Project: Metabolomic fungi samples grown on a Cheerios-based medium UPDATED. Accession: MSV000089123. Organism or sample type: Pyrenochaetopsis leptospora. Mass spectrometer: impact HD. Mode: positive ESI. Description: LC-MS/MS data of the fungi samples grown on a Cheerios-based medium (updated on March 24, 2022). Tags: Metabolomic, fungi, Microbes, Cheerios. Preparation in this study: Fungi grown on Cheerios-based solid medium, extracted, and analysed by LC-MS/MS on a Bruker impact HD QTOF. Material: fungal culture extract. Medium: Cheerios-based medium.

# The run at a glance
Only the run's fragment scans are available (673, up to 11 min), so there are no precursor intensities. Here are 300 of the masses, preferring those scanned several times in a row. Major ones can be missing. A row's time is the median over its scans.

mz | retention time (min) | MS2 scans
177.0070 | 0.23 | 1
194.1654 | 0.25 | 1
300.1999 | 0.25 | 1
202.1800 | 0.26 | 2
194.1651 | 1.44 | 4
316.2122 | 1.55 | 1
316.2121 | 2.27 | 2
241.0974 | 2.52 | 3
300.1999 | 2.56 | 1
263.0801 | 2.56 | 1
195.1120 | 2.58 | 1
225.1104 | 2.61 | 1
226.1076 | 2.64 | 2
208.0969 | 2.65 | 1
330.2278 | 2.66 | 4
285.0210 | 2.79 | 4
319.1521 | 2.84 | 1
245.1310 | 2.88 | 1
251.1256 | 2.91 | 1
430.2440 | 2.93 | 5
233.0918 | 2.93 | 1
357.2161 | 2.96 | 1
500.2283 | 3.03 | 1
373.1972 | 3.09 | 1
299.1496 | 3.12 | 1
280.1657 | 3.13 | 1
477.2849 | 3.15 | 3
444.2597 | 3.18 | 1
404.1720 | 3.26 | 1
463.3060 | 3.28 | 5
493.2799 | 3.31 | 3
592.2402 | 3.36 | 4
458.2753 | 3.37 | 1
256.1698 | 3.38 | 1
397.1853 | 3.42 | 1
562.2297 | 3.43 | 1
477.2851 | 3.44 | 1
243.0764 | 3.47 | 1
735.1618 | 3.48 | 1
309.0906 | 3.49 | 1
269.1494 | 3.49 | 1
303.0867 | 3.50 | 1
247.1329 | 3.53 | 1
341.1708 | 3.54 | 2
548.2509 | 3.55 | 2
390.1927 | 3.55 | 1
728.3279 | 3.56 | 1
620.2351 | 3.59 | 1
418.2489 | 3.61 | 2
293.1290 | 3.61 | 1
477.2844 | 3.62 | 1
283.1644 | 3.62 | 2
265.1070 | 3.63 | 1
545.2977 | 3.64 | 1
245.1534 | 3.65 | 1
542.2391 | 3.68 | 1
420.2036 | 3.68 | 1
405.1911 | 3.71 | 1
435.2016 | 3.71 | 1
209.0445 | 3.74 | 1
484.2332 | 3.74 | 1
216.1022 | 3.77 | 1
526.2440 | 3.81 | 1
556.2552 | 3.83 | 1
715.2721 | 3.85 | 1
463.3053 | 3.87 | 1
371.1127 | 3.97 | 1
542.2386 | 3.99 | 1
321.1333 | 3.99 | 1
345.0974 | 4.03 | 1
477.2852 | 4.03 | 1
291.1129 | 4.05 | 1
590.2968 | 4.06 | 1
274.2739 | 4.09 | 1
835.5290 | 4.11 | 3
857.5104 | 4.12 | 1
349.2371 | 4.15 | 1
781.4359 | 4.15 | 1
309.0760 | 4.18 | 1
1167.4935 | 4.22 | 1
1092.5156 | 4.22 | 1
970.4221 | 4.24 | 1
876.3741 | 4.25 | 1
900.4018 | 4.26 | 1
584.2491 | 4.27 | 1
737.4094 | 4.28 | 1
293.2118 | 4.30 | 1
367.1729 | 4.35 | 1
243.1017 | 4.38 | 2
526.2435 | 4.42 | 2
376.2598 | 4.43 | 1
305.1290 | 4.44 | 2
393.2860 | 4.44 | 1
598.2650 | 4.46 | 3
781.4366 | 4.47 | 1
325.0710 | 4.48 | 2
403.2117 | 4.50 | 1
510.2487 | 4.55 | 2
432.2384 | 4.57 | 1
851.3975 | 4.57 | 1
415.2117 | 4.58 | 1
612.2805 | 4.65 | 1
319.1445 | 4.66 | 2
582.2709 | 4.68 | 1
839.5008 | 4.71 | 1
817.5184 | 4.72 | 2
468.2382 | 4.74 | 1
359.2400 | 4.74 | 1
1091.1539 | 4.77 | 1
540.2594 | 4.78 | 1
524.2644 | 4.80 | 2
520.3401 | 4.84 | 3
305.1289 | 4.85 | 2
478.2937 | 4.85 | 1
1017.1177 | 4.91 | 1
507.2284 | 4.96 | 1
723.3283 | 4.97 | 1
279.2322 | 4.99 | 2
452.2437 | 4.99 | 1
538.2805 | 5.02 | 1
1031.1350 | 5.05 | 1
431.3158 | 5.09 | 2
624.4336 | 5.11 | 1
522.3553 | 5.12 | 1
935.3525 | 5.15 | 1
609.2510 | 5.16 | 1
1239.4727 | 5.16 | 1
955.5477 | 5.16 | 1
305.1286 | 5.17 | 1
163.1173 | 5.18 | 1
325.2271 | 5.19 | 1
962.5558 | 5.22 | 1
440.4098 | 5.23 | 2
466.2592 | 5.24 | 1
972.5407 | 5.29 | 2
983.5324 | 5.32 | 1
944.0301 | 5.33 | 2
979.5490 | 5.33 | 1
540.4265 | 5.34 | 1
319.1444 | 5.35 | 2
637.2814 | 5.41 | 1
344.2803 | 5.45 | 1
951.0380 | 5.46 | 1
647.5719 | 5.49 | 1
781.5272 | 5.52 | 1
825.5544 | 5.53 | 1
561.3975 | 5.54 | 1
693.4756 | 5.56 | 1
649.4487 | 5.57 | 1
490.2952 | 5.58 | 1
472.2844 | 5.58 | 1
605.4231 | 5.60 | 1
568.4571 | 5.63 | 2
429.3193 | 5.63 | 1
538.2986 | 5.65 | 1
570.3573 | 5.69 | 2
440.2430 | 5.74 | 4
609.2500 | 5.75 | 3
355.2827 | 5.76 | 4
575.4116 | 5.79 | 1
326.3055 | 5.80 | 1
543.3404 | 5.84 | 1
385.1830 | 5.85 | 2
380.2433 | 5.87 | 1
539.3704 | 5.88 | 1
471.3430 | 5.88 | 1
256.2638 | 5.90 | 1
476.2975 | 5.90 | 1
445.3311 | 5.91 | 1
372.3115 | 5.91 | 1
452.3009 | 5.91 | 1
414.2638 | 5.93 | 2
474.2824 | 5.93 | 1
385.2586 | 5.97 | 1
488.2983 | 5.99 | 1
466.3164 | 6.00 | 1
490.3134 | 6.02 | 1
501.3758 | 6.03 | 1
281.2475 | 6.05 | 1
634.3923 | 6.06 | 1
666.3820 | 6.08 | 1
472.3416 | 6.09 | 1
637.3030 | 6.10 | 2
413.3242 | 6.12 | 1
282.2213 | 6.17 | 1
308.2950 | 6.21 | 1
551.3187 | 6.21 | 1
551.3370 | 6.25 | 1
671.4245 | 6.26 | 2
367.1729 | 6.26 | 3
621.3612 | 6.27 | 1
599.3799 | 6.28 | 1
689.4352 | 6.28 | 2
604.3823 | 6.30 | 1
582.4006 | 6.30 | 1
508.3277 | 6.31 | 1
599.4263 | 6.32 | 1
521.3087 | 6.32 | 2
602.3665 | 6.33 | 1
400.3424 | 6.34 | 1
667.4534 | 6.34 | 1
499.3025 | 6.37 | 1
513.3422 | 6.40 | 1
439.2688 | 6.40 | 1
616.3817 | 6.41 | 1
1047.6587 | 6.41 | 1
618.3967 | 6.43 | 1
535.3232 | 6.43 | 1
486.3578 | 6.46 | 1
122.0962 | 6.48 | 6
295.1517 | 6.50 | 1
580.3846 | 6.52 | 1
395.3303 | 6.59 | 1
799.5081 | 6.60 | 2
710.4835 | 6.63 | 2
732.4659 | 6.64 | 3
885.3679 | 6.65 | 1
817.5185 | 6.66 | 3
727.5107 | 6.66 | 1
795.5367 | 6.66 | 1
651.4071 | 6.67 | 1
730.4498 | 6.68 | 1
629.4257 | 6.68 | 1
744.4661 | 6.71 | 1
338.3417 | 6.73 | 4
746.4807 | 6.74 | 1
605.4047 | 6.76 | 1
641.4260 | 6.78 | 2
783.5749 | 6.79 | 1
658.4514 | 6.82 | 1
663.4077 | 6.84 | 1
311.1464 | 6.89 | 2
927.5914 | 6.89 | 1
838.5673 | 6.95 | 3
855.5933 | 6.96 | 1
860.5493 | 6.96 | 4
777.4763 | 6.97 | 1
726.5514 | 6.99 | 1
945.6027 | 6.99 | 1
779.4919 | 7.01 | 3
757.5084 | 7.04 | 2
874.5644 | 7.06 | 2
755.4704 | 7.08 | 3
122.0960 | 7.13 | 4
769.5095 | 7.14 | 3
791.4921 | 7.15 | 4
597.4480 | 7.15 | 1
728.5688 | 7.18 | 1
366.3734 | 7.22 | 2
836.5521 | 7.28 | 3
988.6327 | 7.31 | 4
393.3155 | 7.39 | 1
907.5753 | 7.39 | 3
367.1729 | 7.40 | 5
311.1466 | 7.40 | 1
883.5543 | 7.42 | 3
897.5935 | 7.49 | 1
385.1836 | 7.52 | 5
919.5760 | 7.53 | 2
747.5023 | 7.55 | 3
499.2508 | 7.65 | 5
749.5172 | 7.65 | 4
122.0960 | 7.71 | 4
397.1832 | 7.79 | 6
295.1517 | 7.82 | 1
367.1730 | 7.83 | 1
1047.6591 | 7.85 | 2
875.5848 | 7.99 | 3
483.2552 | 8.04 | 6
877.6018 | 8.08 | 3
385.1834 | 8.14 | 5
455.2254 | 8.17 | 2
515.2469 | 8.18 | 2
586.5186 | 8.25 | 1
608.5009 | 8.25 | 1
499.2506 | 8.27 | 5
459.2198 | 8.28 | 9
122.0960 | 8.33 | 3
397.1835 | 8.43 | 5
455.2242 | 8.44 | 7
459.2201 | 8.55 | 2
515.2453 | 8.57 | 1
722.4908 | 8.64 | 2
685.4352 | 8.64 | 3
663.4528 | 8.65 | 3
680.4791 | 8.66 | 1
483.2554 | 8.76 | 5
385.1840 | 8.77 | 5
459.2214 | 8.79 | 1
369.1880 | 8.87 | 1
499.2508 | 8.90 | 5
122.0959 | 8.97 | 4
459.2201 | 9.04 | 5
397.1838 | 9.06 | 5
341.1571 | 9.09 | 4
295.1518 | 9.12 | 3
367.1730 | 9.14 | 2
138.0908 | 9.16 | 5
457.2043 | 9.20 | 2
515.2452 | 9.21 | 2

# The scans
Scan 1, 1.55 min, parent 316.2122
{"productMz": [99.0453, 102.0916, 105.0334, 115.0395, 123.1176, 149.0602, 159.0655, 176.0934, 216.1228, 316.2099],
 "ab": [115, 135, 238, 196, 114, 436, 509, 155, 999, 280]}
Tentatively COC(=O)CCC(=O)OCCN1C(C)(C)CC(O)CC1(C)C or a related isomer (C16H29NO5, [M+H]+).
Possible structures for C16H29NO5 [M+H]+ (probability):
COC(=O)CCC(=O)OCCN1C(C)(C)CC(O)CC1(C)C (41%)
C=C(CC(=O)OC)OOCCN1C(C)(C)CC(O)CC1(C)C (7%)
COC(=O)CCC(=O)OCCN1C(C)(C)CCC(O)C1(C)C (5%)
none of these (47%)
Fragment ions:
316.2099 precursor
216.1228 C10H18NO4+
159.0655 C7H11O4+
149.0602 C9H9O2+
123.1176 C9H15+
115.0395 C5H7O3+
105.0334 C7H5O+
102.0916 C5H12NO+

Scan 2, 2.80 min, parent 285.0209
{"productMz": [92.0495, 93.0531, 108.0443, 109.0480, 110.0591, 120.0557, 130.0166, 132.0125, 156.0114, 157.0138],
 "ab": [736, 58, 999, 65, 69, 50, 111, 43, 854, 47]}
C10H9ClN4O2S, seen as [M+H]+. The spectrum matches Sulfachloropyridazine, Nc1ccc(S(=O)(=O)Nc2ccc(Cl)nn2)cc1 (MSI level 2).
Fragment ions:
156.0114 C6H6NO2S+ (*S(=O)(=O)c1ccc(N)cc1)
130.0166 C4H5ClN3+ (*Nc1ccc(Cl)nn1)
120.0557 C6H6N3+
110.0591 C6H8NO+
108.0443 C6H6NO+
92.0495 C6H6N+ (*c1ccc(N)cc1)

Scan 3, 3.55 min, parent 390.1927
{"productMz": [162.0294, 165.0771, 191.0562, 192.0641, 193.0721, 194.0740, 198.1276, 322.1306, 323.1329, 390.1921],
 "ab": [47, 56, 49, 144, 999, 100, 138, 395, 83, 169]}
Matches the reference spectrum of Roquefortine C. Formula C22H23N5O2, ion [M+H]+, structure C=CC(C)(C)C12CC3C(O)=NC(=Cc4cnc[nH]4)C(=O)N3C1Nc1ccccc12.
Fragment ions:
390.1921 precursor
322.1306 C17H16N5O2+ (*C12CC3C(O)=NC(=Cc4cnc[nH]4)C(=O)N3C1Nc1ccccc12)
198.1276 C14H16N+
193.0721 C8H9N4O2+
192.0641 C8H8N4O2+•
191.0562 C8H7N4O2+
165.0771 C7H9N4O+
162.0294 C7H4N3O2+

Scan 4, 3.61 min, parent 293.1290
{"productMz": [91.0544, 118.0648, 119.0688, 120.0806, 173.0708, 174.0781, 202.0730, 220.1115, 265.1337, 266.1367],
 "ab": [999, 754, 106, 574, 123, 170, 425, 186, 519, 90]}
Tentatively 3-benzyl-6-(phenylmethylidene)piperazine-2,5-dione, O=C1NC(Cc2ccccc2)C(=O)NC1=Cc1ccccc1 (C18H16N2O2, [M+H]+).
Possible structures for C18H16N2O2 [M+H]+ (probability):
3-benzyl-6-(phenylmethylidene)piperazine-2,5-dione, O=C1NC(Cc2ccccc2)C(=O)NC1=Cc1ccccc1 (56%)
none of these (44%)
Fragment ions:
265.1337 C17H17N2O+
220.1115 C16H14N+
202.0730 C11H10N2O2+•
174.0781 C10H10N2O+•
173.0708 C10H9N2O+
120.0806 C8H10N+
118.0648 C8H8N+
91.0544 C7H7+

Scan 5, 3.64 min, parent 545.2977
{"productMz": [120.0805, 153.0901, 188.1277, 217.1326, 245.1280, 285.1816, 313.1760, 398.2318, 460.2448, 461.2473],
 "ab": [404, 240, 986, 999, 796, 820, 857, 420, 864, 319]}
Tentatively Koshidacin B, CC1(C)NC(=O)C(CCCCCC(=O)C(O)CO)NC(=O)C2CCCN2C(=O)C(Cc2ccccc2)NC1=O or a related isomer (C28H40N4O7, [M+H]+).
Fragment ions:
460.2448 C24H34N3O6+
398.2318 C24H32NO4+
313.1760 C15H25N2O5+
285.1816 C14H25N2O4+
245.1280 C14H17N2O2+
217.1326 C13H17N2O+
188.1277 C9H18NO3+
153.0901 C9H13O2+
120.0805 C8H10N+

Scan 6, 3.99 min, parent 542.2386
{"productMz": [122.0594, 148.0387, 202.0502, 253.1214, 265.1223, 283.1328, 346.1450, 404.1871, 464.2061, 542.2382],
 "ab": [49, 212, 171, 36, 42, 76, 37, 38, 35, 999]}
Level 3: C29H35NO9 | [M+H]+ | 7-deacetylpyripyropene A or isomer | CC(=O)OCC1(C)C(OC(C)=O)CCC2(C)C1CC(O)C1(C)Oc3cc(-c4cccnc4)oc(=O)c3C(O)C21.
Fragment ions:
542.2382 precursor
283.1328 C18H19O3+
265.1223 C18H17O2+
202.0502 C11H8NO3+
148.0387 C8H6NO2+
122.0594 C7H8NO+

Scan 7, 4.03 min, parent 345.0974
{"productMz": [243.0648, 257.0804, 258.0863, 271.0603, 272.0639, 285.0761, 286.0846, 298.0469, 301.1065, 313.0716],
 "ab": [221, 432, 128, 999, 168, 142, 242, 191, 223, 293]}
C18H16O7, seen as [M+H]+. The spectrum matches Trypacidin, COC(=O)C1=CC(=O)C=C(OC)C12Oc1cc(C)cc(OC)c1C2=O (MSI level 2).
Fragment ions:
313.0716 C17H13O6+
301.1065 C17H17O5+
298.0469 C16H10O6+•
285.0761 C16H13O5+ (*C1=CC(=O)C=C(OC)C12Oc1cc(C)cc(OC)c1C2=O)
271.0603 C15H11O5+
257.0804 C15H13O4+
243.0648 C14H11O4+

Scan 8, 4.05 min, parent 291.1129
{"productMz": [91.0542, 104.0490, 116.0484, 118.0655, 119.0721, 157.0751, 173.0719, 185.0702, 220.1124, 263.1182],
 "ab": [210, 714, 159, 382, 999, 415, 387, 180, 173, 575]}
Tentatively Piperafizine B, Oc1nc(=Cc2ccccc2)c(O)nc1=Cc1ccccc1 (C18H14N2O2, [M+H]+). Likely class: Diazines.
Possible structures for C18H14N2O2 [M+H]+ (probability):
Piperafizine B, Oc1nc(=Cc2ccccc2)c(O)nc1=Cc1ccccc1 (61%)
4,5-dibenzylidenediazinane-3,6-dione, O=c1[nH][nH]c(=O)c(=Cc2ccccc2)c1=Cc1ccccc1 (5%)
none of these (34%)
Fragment ions:
263.1182 C17H15N2O+
220.1124 C16H14N+
185.0702 C11H9N2O+
157.0751 C10H9N2+
119.0721 C8H9N+•
118.0655 C8H8N+
116.0484 C8H6N+
104.0490 C7H6N+
91.0542 C7H7+

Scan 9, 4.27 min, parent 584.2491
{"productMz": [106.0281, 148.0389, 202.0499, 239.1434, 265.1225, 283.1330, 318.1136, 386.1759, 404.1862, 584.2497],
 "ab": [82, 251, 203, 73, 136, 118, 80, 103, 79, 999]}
Level 3: C31H37NO10 | [M+H]+ | Pyripyropene A or isomer | O=C(C)OC1CC2C(C)(COC(C)=O)C(OC(C)=O)CCC2(C)C2C(O)c3c(cc(-c4cccnc4)oc3=O)OC12C.
Fragment ions:
584.2497 precursor
404.1862 C25H26NO4+
386.1759 C25H24NO3+
283.1330 C18H19O3+
265.1225 C18H17O2+
239.1434 C17H19O+
202.0499 C11H8NO3+
148.0389 C8H6NO2+
106.0281 C6H4NO+

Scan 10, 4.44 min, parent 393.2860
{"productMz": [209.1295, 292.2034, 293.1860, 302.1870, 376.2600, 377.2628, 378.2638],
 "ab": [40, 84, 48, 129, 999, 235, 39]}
Tentatively CC(C)(C)C(=O)Nc1cc(NC(=O)C(C)(C)C)cc(NC(=O)C(C)(C)C)c1 (C21H33N3O3, [M+NH4]+).
Possible structures for C21H33N3O3 [M+NH4]+ (probability):
CC(C)(C)C(=O)Nc1cc(NC(=O)C(C)(C)C)cc(NC(=O)C(C)(C)C)c1 (67%)
N-[3,5-bis(2-methylbutanoylamino)phenyl]-2-methylbutanamide, CCC(C)C(=O)Nc1cc(NC(=O)C(C)CC)cc(NC(=O)C(C)CC)c1 (5%)
none of these (28%)
Fragment ions:
376.2600 C21H34N3O3+
302.1870 C19H26O3+•
293.1860 C16H25N2O3+

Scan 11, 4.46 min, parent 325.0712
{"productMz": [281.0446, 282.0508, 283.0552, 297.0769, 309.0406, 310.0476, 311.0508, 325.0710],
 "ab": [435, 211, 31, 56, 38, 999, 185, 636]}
Putatively Sterigmatocystin (C18H12O6, [M+H]+): COc1cc2c(c3oc4cccc(O)c4c(=O)c13)C1C=COC1O2.
Fragment ions:
325.0710 precursor
310.0476 C17H10O6+•
281.0446 C16H9O5+

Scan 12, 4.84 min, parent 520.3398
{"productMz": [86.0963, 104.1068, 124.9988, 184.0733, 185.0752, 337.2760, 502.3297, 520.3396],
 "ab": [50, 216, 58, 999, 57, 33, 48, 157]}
Level 3: LPC 18:2 | C26H50NO7P | [M+H]+.
Fragment ions:
520.3396 precursor
502.3297 C26H49NO6P+
184.0733 C5H15NO4P+
124.9988 C2H6O4P+
104.1068 C5H14NO+
86.0963 C5H12N+

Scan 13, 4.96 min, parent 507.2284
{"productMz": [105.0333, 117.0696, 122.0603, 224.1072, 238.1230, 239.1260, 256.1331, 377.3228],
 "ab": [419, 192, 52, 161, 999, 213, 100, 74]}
Neutral formula C32H30N2O4 ([M+H]+); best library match Asperphenamate, SMILES O=C(NC(COC(=O)C(Cc1ccccc1)NC(=O)c1ccccc1)Cc1ccccc1)c1ccccc1.
Fragment ions:
256.1331 C16H18NO2+
238.1230 C16H16NO+ (*CC(Cc1ccccc1)NC(=O)c1ccccc1)
224.1072 C15H14NO+ (*C(Cc1ccccc1)NC(=O)c1ccccc1)
122.0603 C7H8NO+ (*NC(=O)c1ccccc1)
117.0696 C9H9+
105.0333 C7H5O+ benzoyl

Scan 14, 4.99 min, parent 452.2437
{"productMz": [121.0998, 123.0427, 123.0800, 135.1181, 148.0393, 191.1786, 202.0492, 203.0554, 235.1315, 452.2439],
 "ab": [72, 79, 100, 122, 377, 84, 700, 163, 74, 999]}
Tentatively GERI-BP001, CC(=O)OC1CCC2(C)C3Cc4c(cc(-c5cccnc5)oc4=O)OC3(C)CCC2C1(C)C (C27H33NO5, [M+H]+).
Possible structures for C27H33NO5 [M+H]+ (probability):
GERI-BP001, CC(=O)OC1CCC2(C)C3Cc4c(cc(-c5cccnc5)oc4=O)OC3(C)CCC2C1(C)C (68%)
COC(=O)C1CCC2(C)C3Cc4c(cc(-c5cccnc5)oc4=O)OC3(C)CCC2C1(C)C (6%)
none of these (26%)
Fragment ions:
452.2439 precursor
202.0492 C11H8NO3+
191.1786 C14H23+
148.0393 C8H6NO2+

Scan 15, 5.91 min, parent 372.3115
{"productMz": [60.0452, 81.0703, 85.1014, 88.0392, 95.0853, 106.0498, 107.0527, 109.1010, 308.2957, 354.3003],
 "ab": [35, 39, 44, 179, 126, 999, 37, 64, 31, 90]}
C21H41NO4, seen as [M+H]+. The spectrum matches Ser-C18:0, C(CC)CCCCCCCCCCCCCCC(=O)NC(CO)C(=O)O (MSI level 2). The spectrum does not place double bonds or branches.
Fragment ions:
354.3003 C21H40NO3+
308.2957 C20H38NO+
109.1010 C8H13+
106.0498 C3H8NO3+
95.0853 C7H11+
88.0392 C3H6NO2+
85.1014 C6H13+
81.0703 C6H9+

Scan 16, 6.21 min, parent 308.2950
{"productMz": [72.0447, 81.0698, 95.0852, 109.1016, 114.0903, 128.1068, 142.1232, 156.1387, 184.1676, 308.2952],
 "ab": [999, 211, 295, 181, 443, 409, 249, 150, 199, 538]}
A weak lead: FA 18:2 amide of dimethylamine, C20H37NO, [M+H]+.
Fragment ions:
308.2952 precursor
156.1387 C9H18NO+
142.1232 C8H16NO+
128.1068 C7H14NO+
114.0903 C6H12NO+
109.1016 C8H13+
95.0852 C7H11+
81.0698 C6H9+
72.0447 C3H6NO+

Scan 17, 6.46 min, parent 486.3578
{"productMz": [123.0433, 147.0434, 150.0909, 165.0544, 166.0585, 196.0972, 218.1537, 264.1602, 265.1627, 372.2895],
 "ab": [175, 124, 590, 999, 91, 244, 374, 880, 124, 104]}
Likely Melearoride A, CCCCCC1CCC(C)CCCCC(=O)N(C)C(Cc2ccc(OCC=C(C)C)cc2)C(=O)O1 (C30H47NO4, [M+H]+).
Possible structures for C30H47NO4 [M+H]+ (probability):
Melearoride A, CCCCCC1CCC(C)CCCCC(=O)N(C)C(Cc2ccc(OCC=C(C)C)cc2)C(=O)O1 (73%)
none of these (27%)
Fragment ions:
372.2895 C24H38NO2+
264.1602 C15H22NO3+
218.1537 C14H20NO+
196.0972 C10H14NO3+
165.0544 C9H9O3+
150.0909 C9H12NO+
147.0434 C9H7O2+

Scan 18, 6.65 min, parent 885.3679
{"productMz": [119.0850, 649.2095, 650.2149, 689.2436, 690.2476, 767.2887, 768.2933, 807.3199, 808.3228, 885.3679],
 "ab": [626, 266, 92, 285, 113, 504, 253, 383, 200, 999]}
Tentatively CC(C)(c1ccccc1)c1ccc(OP2(=O)OCC3(CO2)COP(=O)(Oc2ccc(C(C)(C)c4ccccc4)cc2C(C)(C)c2ccccc2)OC3)c(C(C)(C)c2ccccc2)c1 (C53H58O8P2, [M+H]+).
Possible structures for C53H58O8P2 [M+H]+ (probability):
CC(C)(c1ccccc1)c1ccc(OP2(=O)OCC3(CO2)COP(=O)(Oc2ccc(C(C)(C)c4ccccc4)cc2C(C)(C)c2ccccc2)OC3)c(C(C)(C)c2ccccc2)c1 (55%)
none of these (45%)
Fragment ions:
885.3679 precursor
807.3199 C47H53O8P2+
649.2095 C35H39O8P2+
119.0850 C9H11+

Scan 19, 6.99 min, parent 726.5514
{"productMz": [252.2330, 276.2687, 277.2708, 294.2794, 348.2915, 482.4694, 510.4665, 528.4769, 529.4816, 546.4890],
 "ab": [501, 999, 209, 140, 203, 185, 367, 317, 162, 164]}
Likely the lipid HexCer 35:3;O3 (C41H75NO9, [M+H]+).
Fragment ions:
546.4890 C35H64NO3+
529.4816 C32H65O5+
528.4769 C35H62NO2+
294.2794 C19H36NO+
276.2687 C19H34N+
252.2330 C16H30NO+

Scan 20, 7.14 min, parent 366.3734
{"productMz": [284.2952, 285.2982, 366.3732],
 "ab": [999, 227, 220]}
Likely N-cyclohexyloctadecanamide, CCCCCCCCCCCCCCCCCC(=O)NC1CCCCC1 or a close isomer (C24H47NO, [M+H]+). Likely class: Fatty Acyls.
Fragment ions:
366.3732 precursor
284.2952 C18H38NO+

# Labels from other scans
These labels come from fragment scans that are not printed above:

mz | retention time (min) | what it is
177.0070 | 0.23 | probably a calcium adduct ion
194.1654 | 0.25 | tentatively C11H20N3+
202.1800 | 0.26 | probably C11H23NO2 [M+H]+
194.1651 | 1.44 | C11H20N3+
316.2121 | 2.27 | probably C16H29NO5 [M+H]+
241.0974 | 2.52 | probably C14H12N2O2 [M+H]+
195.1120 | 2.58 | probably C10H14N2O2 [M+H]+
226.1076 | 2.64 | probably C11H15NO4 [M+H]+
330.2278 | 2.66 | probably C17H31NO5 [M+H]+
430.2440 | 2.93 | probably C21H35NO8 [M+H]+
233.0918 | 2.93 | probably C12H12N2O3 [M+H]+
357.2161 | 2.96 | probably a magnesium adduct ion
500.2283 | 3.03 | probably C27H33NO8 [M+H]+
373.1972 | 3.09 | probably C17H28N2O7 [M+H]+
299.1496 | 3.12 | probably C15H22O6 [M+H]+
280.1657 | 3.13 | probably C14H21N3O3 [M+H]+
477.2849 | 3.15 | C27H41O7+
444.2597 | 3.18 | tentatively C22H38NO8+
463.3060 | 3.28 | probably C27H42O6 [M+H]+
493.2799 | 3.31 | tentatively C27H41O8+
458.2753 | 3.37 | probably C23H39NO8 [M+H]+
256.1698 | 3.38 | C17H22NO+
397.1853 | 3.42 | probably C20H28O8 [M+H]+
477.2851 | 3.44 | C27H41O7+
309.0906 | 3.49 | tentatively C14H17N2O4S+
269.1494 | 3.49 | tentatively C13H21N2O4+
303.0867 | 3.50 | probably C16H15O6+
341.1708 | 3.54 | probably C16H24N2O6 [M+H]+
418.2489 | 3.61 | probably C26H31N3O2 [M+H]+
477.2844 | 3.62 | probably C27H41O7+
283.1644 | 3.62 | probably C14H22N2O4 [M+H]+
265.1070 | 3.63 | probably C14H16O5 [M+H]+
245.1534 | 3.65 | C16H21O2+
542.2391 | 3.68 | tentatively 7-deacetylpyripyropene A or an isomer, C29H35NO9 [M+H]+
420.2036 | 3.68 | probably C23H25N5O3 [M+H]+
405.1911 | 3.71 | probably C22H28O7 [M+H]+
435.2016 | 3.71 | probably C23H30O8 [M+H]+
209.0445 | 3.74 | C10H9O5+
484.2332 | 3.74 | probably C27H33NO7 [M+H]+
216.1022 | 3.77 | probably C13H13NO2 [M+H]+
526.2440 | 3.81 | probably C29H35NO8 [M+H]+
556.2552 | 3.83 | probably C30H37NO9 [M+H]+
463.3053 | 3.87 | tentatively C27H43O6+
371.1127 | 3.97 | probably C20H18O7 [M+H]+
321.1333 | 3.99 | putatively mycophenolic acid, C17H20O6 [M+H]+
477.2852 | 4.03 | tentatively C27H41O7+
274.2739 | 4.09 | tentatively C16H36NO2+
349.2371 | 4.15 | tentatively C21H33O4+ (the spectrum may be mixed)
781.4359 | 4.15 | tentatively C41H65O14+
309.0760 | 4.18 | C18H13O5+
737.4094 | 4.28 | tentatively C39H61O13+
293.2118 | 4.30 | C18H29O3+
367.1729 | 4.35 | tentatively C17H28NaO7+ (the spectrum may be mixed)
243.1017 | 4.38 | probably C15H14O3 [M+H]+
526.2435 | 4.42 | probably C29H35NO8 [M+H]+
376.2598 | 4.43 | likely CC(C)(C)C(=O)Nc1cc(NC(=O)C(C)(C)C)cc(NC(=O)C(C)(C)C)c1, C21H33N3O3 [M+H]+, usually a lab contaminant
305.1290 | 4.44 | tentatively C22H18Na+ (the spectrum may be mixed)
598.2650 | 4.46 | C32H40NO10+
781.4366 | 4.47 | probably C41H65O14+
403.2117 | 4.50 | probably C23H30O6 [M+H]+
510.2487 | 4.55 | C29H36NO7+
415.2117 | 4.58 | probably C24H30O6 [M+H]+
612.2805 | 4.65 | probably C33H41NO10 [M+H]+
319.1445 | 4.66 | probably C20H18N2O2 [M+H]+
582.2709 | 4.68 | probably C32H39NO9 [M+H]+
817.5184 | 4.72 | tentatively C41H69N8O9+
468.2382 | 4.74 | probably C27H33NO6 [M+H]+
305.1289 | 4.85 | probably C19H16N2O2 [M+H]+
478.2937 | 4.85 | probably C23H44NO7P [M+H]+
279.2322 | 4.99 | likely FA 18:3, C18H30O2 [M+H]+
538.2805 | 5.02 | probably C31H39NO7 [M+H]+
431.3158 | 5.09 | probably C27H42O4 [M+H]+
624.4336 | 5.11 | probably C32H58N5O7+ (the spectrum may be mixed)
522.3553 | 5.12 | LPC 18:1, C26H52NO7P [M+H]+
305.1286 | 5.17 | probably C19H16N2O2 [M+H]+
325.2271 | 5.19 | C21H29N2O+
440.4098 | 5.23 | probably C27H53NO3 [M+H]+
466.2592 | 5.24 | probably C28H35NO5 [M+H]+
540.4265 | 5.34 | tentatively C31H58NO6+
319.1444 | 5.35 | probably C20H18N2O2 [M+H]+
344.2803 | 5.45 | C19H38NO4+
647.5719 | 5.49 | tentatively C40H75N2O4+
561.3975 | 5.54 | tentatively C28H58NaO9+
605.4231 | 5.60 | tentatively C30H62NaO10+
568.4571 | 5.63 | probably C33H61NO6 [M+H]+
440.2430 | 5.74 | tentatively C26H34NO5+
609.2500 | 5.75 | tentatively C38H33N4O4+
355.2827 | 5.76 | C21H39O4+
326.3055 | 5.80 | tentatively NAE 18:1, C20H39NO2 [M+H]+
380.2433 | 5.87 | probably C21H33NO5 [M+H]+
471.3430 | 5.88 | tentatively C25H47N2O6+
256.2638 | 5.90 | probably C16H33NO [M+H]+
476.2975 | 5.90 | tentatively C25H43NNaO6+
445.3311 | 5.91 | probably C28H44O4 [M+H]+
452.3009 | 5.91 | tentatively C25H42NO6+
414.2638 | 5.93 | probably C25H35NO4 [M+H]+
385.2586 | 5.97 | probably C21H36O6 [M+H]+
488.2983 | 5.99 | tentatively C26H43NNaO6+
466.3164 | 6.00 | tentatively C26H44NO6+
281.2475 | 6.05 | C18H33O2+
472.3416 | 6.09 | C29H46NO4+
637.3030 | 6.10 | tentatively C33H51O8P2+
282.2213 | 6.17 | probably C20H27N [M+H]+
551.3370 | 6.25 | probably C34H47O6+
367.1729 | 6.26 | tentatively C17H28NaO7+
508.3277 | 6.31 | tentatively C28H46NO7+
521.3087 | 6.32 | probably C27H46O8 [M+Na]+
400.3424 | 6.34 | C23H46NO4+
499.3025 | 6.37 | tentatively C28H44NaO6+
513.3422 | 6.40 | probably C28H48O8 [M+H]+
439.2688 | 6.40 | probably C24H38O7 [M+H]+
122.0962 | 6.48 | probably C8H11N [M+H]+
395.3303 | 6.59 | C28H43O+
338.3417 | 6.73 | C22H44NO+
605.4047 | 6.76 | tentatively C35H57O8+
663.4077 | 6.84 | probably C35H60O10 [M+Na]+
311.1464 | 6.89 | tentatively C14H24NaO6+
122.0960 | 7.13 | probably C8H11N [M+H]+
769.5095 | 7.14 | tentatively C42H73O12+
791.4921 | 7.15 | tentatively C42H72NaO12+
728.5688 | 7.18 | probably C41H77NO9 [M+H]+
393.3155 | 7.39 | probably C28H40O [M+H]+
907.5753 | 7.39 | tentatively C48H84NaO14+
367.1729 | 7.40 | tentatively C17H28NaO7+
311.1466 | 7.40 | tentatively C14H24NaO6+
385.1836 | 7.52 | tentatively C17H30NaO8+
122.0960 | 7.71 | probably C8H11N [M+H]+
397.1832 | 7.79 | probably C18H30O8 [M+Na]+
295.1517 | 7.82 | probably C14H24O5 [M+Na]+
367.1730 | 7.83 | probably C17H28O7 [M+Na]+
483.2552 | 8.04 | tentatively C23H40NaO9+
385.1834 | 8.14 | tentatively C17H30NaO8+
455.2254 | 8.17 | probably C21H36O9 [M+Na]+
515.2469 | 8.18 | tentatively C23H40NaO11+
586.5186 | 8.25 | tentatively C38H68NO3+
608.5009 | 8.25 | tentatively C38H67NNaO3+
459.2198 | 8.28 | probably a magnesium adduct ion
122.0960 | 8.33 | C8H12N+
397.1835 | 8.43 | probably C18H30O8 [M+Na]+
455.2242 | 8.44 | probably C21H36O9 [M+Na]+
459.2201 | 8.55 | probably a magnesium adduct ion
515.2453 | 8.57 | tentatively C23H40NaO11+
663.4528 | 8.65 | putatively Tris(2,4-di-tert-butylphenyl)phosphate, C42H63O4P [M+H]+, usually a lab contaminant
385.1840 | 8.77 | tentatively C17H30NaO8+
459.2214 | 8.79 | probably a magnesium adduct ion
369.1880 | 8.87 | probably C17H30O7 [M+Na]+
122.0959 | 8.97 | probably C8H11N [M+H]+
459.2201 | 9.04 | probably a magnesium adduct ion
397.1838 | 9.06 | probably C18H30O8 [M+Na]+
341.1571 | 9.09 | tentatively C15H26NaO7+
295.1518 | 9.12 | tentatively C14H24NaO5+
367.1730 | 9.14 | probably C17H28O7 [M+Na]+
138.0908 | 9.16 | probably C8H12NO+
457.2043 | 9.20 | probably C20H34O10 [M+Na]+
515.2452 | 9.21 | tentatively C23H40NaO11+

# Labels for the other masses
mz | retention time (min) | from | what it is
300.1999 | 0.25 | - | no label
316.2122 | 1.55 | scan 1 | tentatively COC(=O)CCC(=O)OCCN1C(C)(C)CC(O)CC1(C)C or an isomer, C16H29NO5 [M+H]+, usually a lab contaminant
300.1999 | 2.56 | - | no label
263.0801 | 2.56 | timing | probably [M+Na]+ of the molecule that gives 241.0974 (C14H12N2O2)
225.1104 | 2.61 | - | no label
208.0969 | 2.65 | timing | probably [M+H-H2O]+ of the molecule that gives 226.1076 (C11H15NO4)
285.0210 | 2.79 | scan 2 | putatively Sulfachloropyridazine, C10H9ClN4O2S [M+H]+, often an added standard
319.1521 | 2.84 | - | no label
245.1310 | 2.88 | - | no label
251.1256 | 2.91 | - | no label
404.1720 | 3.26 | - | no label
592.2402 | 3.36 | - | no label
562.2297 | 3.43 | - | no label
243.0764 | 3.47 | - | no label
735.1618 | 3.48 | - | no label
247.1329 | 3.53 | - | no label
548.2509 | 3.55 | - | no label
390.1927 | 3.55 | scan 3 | putatively Roquefortine C, C22H23N5O2 [M+H]+
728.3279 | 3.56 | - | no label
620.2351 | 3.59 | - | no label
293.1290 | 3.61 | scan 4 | tentatively 3-benzyl-6-(phenylmethylidene)piperazine-2,5-dione, C18H16N2O2 [M+H]+
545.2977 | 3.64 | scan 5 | tentatively Koshidacin B or an isomer, C28H40N4O7 [M+H]+
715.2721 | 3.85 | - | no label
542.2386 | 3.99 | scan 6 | tentatively 7-deacetylpyripyropene A or an isomer, C29H35NO9 [M+H]+
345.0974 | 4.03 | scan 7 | putatively Trypacidin, C18H16O7 [M+H]+
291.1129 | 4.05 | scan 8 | tentatively Piperafizine B, C18H14N2O2 [M+H]+
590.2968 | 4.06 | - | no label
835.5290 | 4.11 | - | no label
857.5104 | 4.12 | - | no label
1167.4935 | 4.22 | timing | probably [2M+H]+ of the molecule that gives 584.2491 (tentatively Pyripyropene A or an isomer)
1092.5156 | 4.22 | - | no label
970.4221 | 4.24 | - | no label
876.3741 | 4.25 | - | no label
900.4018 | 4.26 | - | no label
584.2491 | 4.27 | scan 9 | tentatively Pyripyropene A or an isomer, C31H37NO10 [M+H]+
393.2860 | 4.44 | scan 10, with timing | probably [M+NH4]+ of the molecule that gives 376.2598 (C21H33N3O3), usually a lab contaminant
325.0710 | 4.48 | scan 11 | putatively Sterigmatocystin, C18H12O6 [M+H]+
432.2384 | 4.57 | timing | probably [M+NH4]+ of the molecule that gives 415.2117 (C24H30O6)
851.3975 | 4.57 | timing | probably [2M+Na]+ of the molecule that gives 415.2117 (C24H30O6)
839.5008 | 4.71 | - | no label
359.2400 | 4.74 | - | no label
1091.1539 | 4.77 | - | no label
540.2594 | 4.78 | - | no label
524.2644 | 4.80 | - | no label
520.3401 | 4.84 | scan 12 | LPC 18:2, C26H50NO7P [M+H]+
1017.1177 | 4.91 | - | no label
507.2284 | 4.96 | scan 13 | putatively Asperphenamate, C32H30N2O4 [M+H]+
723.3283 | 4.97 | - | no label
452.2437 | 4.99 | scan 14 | tentatively GERI-BP001, C27H33NO5 [M+H]+
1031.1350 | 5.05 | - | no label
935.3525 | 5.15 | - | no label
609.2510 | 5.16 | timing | probably [2M+H]+ of the molecule that gives 305.1286 (C19H16N2O2)
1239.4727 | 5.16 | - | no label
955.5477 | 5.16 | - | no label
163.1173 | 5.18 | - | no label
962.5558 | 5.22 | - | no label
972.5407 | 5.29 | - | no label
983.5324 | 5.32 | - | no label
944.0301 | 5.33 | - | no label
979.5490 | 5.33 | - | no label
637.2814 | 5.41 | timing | probably [2M+H]+ of the molecule that gives 319.1444 (C20H18N2O2)
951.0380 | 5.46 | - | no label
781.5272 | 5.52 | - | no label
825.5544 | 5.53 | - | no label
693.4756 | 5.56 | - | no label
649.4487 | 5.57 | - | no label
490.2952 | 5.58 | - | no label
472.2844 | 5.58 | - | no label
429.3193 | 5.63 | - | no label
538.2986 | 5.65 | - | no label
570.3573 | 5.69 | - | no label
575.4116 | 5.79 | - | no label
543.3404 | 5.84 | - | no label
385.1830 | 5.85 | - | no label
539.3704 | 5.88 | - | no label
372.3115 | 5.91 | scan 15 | putatively Ser-C18:0 or an isomer, C21H41NO4 [M+H]+
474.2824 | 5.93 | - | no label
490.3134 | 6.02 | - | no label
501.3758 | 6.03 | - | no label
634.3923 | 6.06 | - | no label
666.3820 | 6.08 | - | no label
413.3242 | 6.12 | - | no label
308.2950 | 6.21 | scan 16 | tentatively FA 18:2 amide of dimethylamine, C20H37NO [M+H]+
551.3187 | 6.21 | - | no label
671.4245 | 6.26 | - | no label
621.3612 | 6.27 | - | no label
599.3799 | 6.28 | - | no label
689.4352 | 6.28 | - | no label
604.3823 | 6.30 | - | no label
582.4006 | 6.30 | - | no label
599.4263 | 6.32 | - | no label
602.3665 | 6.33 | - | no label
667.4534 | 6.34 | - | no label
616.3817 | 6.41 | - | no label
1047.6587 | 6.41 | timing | probably [2M+Na]+ of the molecule that gives 513.3422 (C28H48O8)
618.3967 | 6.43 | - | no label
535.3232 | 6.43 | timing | probably [M+Na]+ of the molecule that gives 513.3422 (C28H48O8)
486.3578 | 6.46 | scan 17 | likely Melearoride A, C30H47NO4 [M+H]+
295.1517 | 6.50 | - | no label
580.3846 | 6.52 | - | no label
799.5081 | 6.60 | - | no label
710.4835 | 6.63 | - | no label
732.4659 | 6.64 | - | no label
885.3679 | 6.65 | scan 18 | tentatively CC(C)(c1ccccc1)c1ccc(OP2(=O)OCC3(CO2)COP(=O)(Oc2ccc(C(C)(C)c4ccccc4)cc2C(C)(C)c2ccccc2)OC3)c(C(C)(C)c2ccccc2)c1, C53H58O8P2 [M+H]+, usually a lab contaminant
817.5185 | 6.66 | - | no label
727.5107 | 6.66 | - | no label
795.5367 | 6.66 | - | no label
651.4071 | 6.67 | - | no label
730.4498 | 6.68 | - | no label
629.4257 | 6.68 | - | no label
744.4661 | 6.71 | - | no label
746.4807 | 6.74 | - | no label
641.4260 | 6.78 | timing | probably [M+H]+ of the molecule that gives 663.4077 (C35H60O10)
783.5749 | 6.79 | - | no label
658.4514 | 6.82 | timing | probably [M+NH4]+ of the molecule that gives 663.4077 (C35H60O10)
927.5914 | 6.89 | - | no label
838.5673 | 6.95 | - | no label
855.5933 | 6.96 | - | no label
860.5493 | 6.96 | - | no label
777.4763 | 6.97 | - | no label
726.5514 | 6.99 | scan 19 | likely HexCer 35:3;O3, C41H75NO9 [M+H]+
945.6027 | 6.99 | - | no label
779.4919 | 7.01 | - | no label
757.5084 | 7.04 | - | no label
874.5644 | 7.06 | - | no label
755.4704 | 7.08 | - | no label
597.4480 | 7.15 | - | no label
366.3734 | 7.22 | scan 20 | likely N-cyclohexyloctadecanamide or an isomer, C24H47NO [M+H]+, usually a lab contaminant
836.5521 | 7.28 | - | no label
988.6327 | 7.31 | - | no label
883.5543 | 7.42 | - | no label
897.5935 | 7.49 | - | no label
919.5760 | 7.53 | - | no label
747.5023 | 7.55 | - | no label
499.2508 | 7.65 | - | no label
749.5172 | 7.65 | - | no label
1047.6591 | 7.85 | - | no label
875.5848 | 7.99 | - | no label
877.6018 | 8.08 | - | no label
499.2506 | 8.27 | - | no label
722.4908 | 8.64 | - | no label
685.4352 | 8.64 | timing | probably [M+Na]+ of the molecule that gives 663.4528 (putatively Tris(2,4-di-tert-butylphenyl)phosphate), usually a lab contaminant
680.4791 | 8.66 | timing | probably [M+NH4]+ of the molecule that gives 663.4528 (putatively Tris(2,4-di-tert-butylphenyl)phosphate), usually a lab contaminant
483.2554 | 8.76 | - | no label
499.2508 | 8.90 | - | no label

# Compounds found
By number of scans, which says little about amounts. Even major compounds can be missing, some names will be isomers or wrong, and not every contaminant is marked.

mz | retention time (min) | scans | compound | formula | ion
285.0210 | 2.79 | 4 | putatively Sulfachloropyridazine, often an added standard | C10H9ClN4O2S | [M+H]+
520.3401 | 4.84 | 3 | LPC 18:2 | C26H50NO7P | [M+H]+
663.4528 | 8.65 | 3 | putatively Tris(2,4-di-tert-butylphenyl)phosphate, usually a lab contaminant | C42H63O4P | [M+H]+
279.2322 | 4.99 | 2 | likely FA 18:3 | C18H30O2 | [M+H]+
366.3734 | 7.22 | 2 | likely N-cyclohexyloctadecanamide or an isomer, usually a lab contaminant | C24H47NO | [M+H]+
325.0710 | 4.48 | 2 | putatively Sterigmatocystin | C18H12O6 | [M+H]+
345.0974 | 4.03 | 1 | putatively Trypacidin | C18H16O7 | [M+H]+
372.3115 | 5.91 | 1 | putatively Ser-C18:0 or an isomer | C21H41NO4 | [M+H]+
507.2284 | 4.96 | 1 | putatively Asperphenamate | C32H30N2O4 | [M+H]+
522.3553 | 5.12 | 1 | LPC 18:1 | C26H52NO7P | [M+H]+
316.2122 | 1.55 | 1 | tentatively COC(=O)CCC(=O)OCCN1C(C)(C)CC(O)CC1(C)C or an isomer, usually a lab contaminant | C16H29NO5 | [M+H]+
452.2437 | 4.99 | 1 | tentatively GERI-BP001 | C27H33NO5 | [M+H]+
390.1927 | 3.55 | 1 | putatively Roquefortine C | C22H23N5O2 | [M+H]+
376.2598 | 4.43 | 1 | likely CC(C)(C)C(=O)Nc1cc(NC(=O)C(C)(C)C)cc(NC(=O)C(C)(C)C)c1, usually a lab contaminant | C21H33N3O3 | [M+H]+
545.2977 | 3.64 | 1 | tentatively Koshidacin B or an isomer | C28H40N4O7 | [M+H]+
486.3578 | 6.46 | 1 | likely Melearoride A | C30H47NO4 | [M+H]+
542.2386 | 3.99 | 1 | tentatively 7-deacetylpyripyropene A or an isomer | C29H35NO9 | [M+H]+
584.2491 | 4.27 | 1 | tentatively Pyripyropene A or an isomer | C31H37NO10 | [M+H]+
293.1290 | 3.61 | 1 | tentatively 3-benzyl-6-(phenylmethylidene)piperazine-2,5-dione | C18H16N2O2 | [M+H]+
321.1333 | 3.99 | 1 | putatively mycophenolic acid | C17H20O6 | [M+H]+
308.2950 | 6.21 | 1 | tentatively FA 18:2 amide of dimethylamine | C20H37NO | [M+H]+
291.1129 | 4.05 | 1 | tentatively Piperafizine B | C18H14N2O2 | [M+H]+
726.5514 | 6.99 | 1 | likely HexCer 35:3;O3 | C41H75NO9 | [M+H]+
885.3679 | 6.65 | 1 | tentatively CC(C)(c1ccccc1)c1ccc(OP2(=O)OCC3(CO2)COP(=O)(Oc2ccc(C(C)(C)c4ccccc4)cc2C(C)(C)c2ccccc2)OC3)c(C(C)(C)c2ccccc2)c1, usually a lab contaminant | C53H58O8P2 | [M+H]+
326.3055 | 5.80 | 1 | tentatively NAE 18:1 | C20H39NO2 | [M+H]+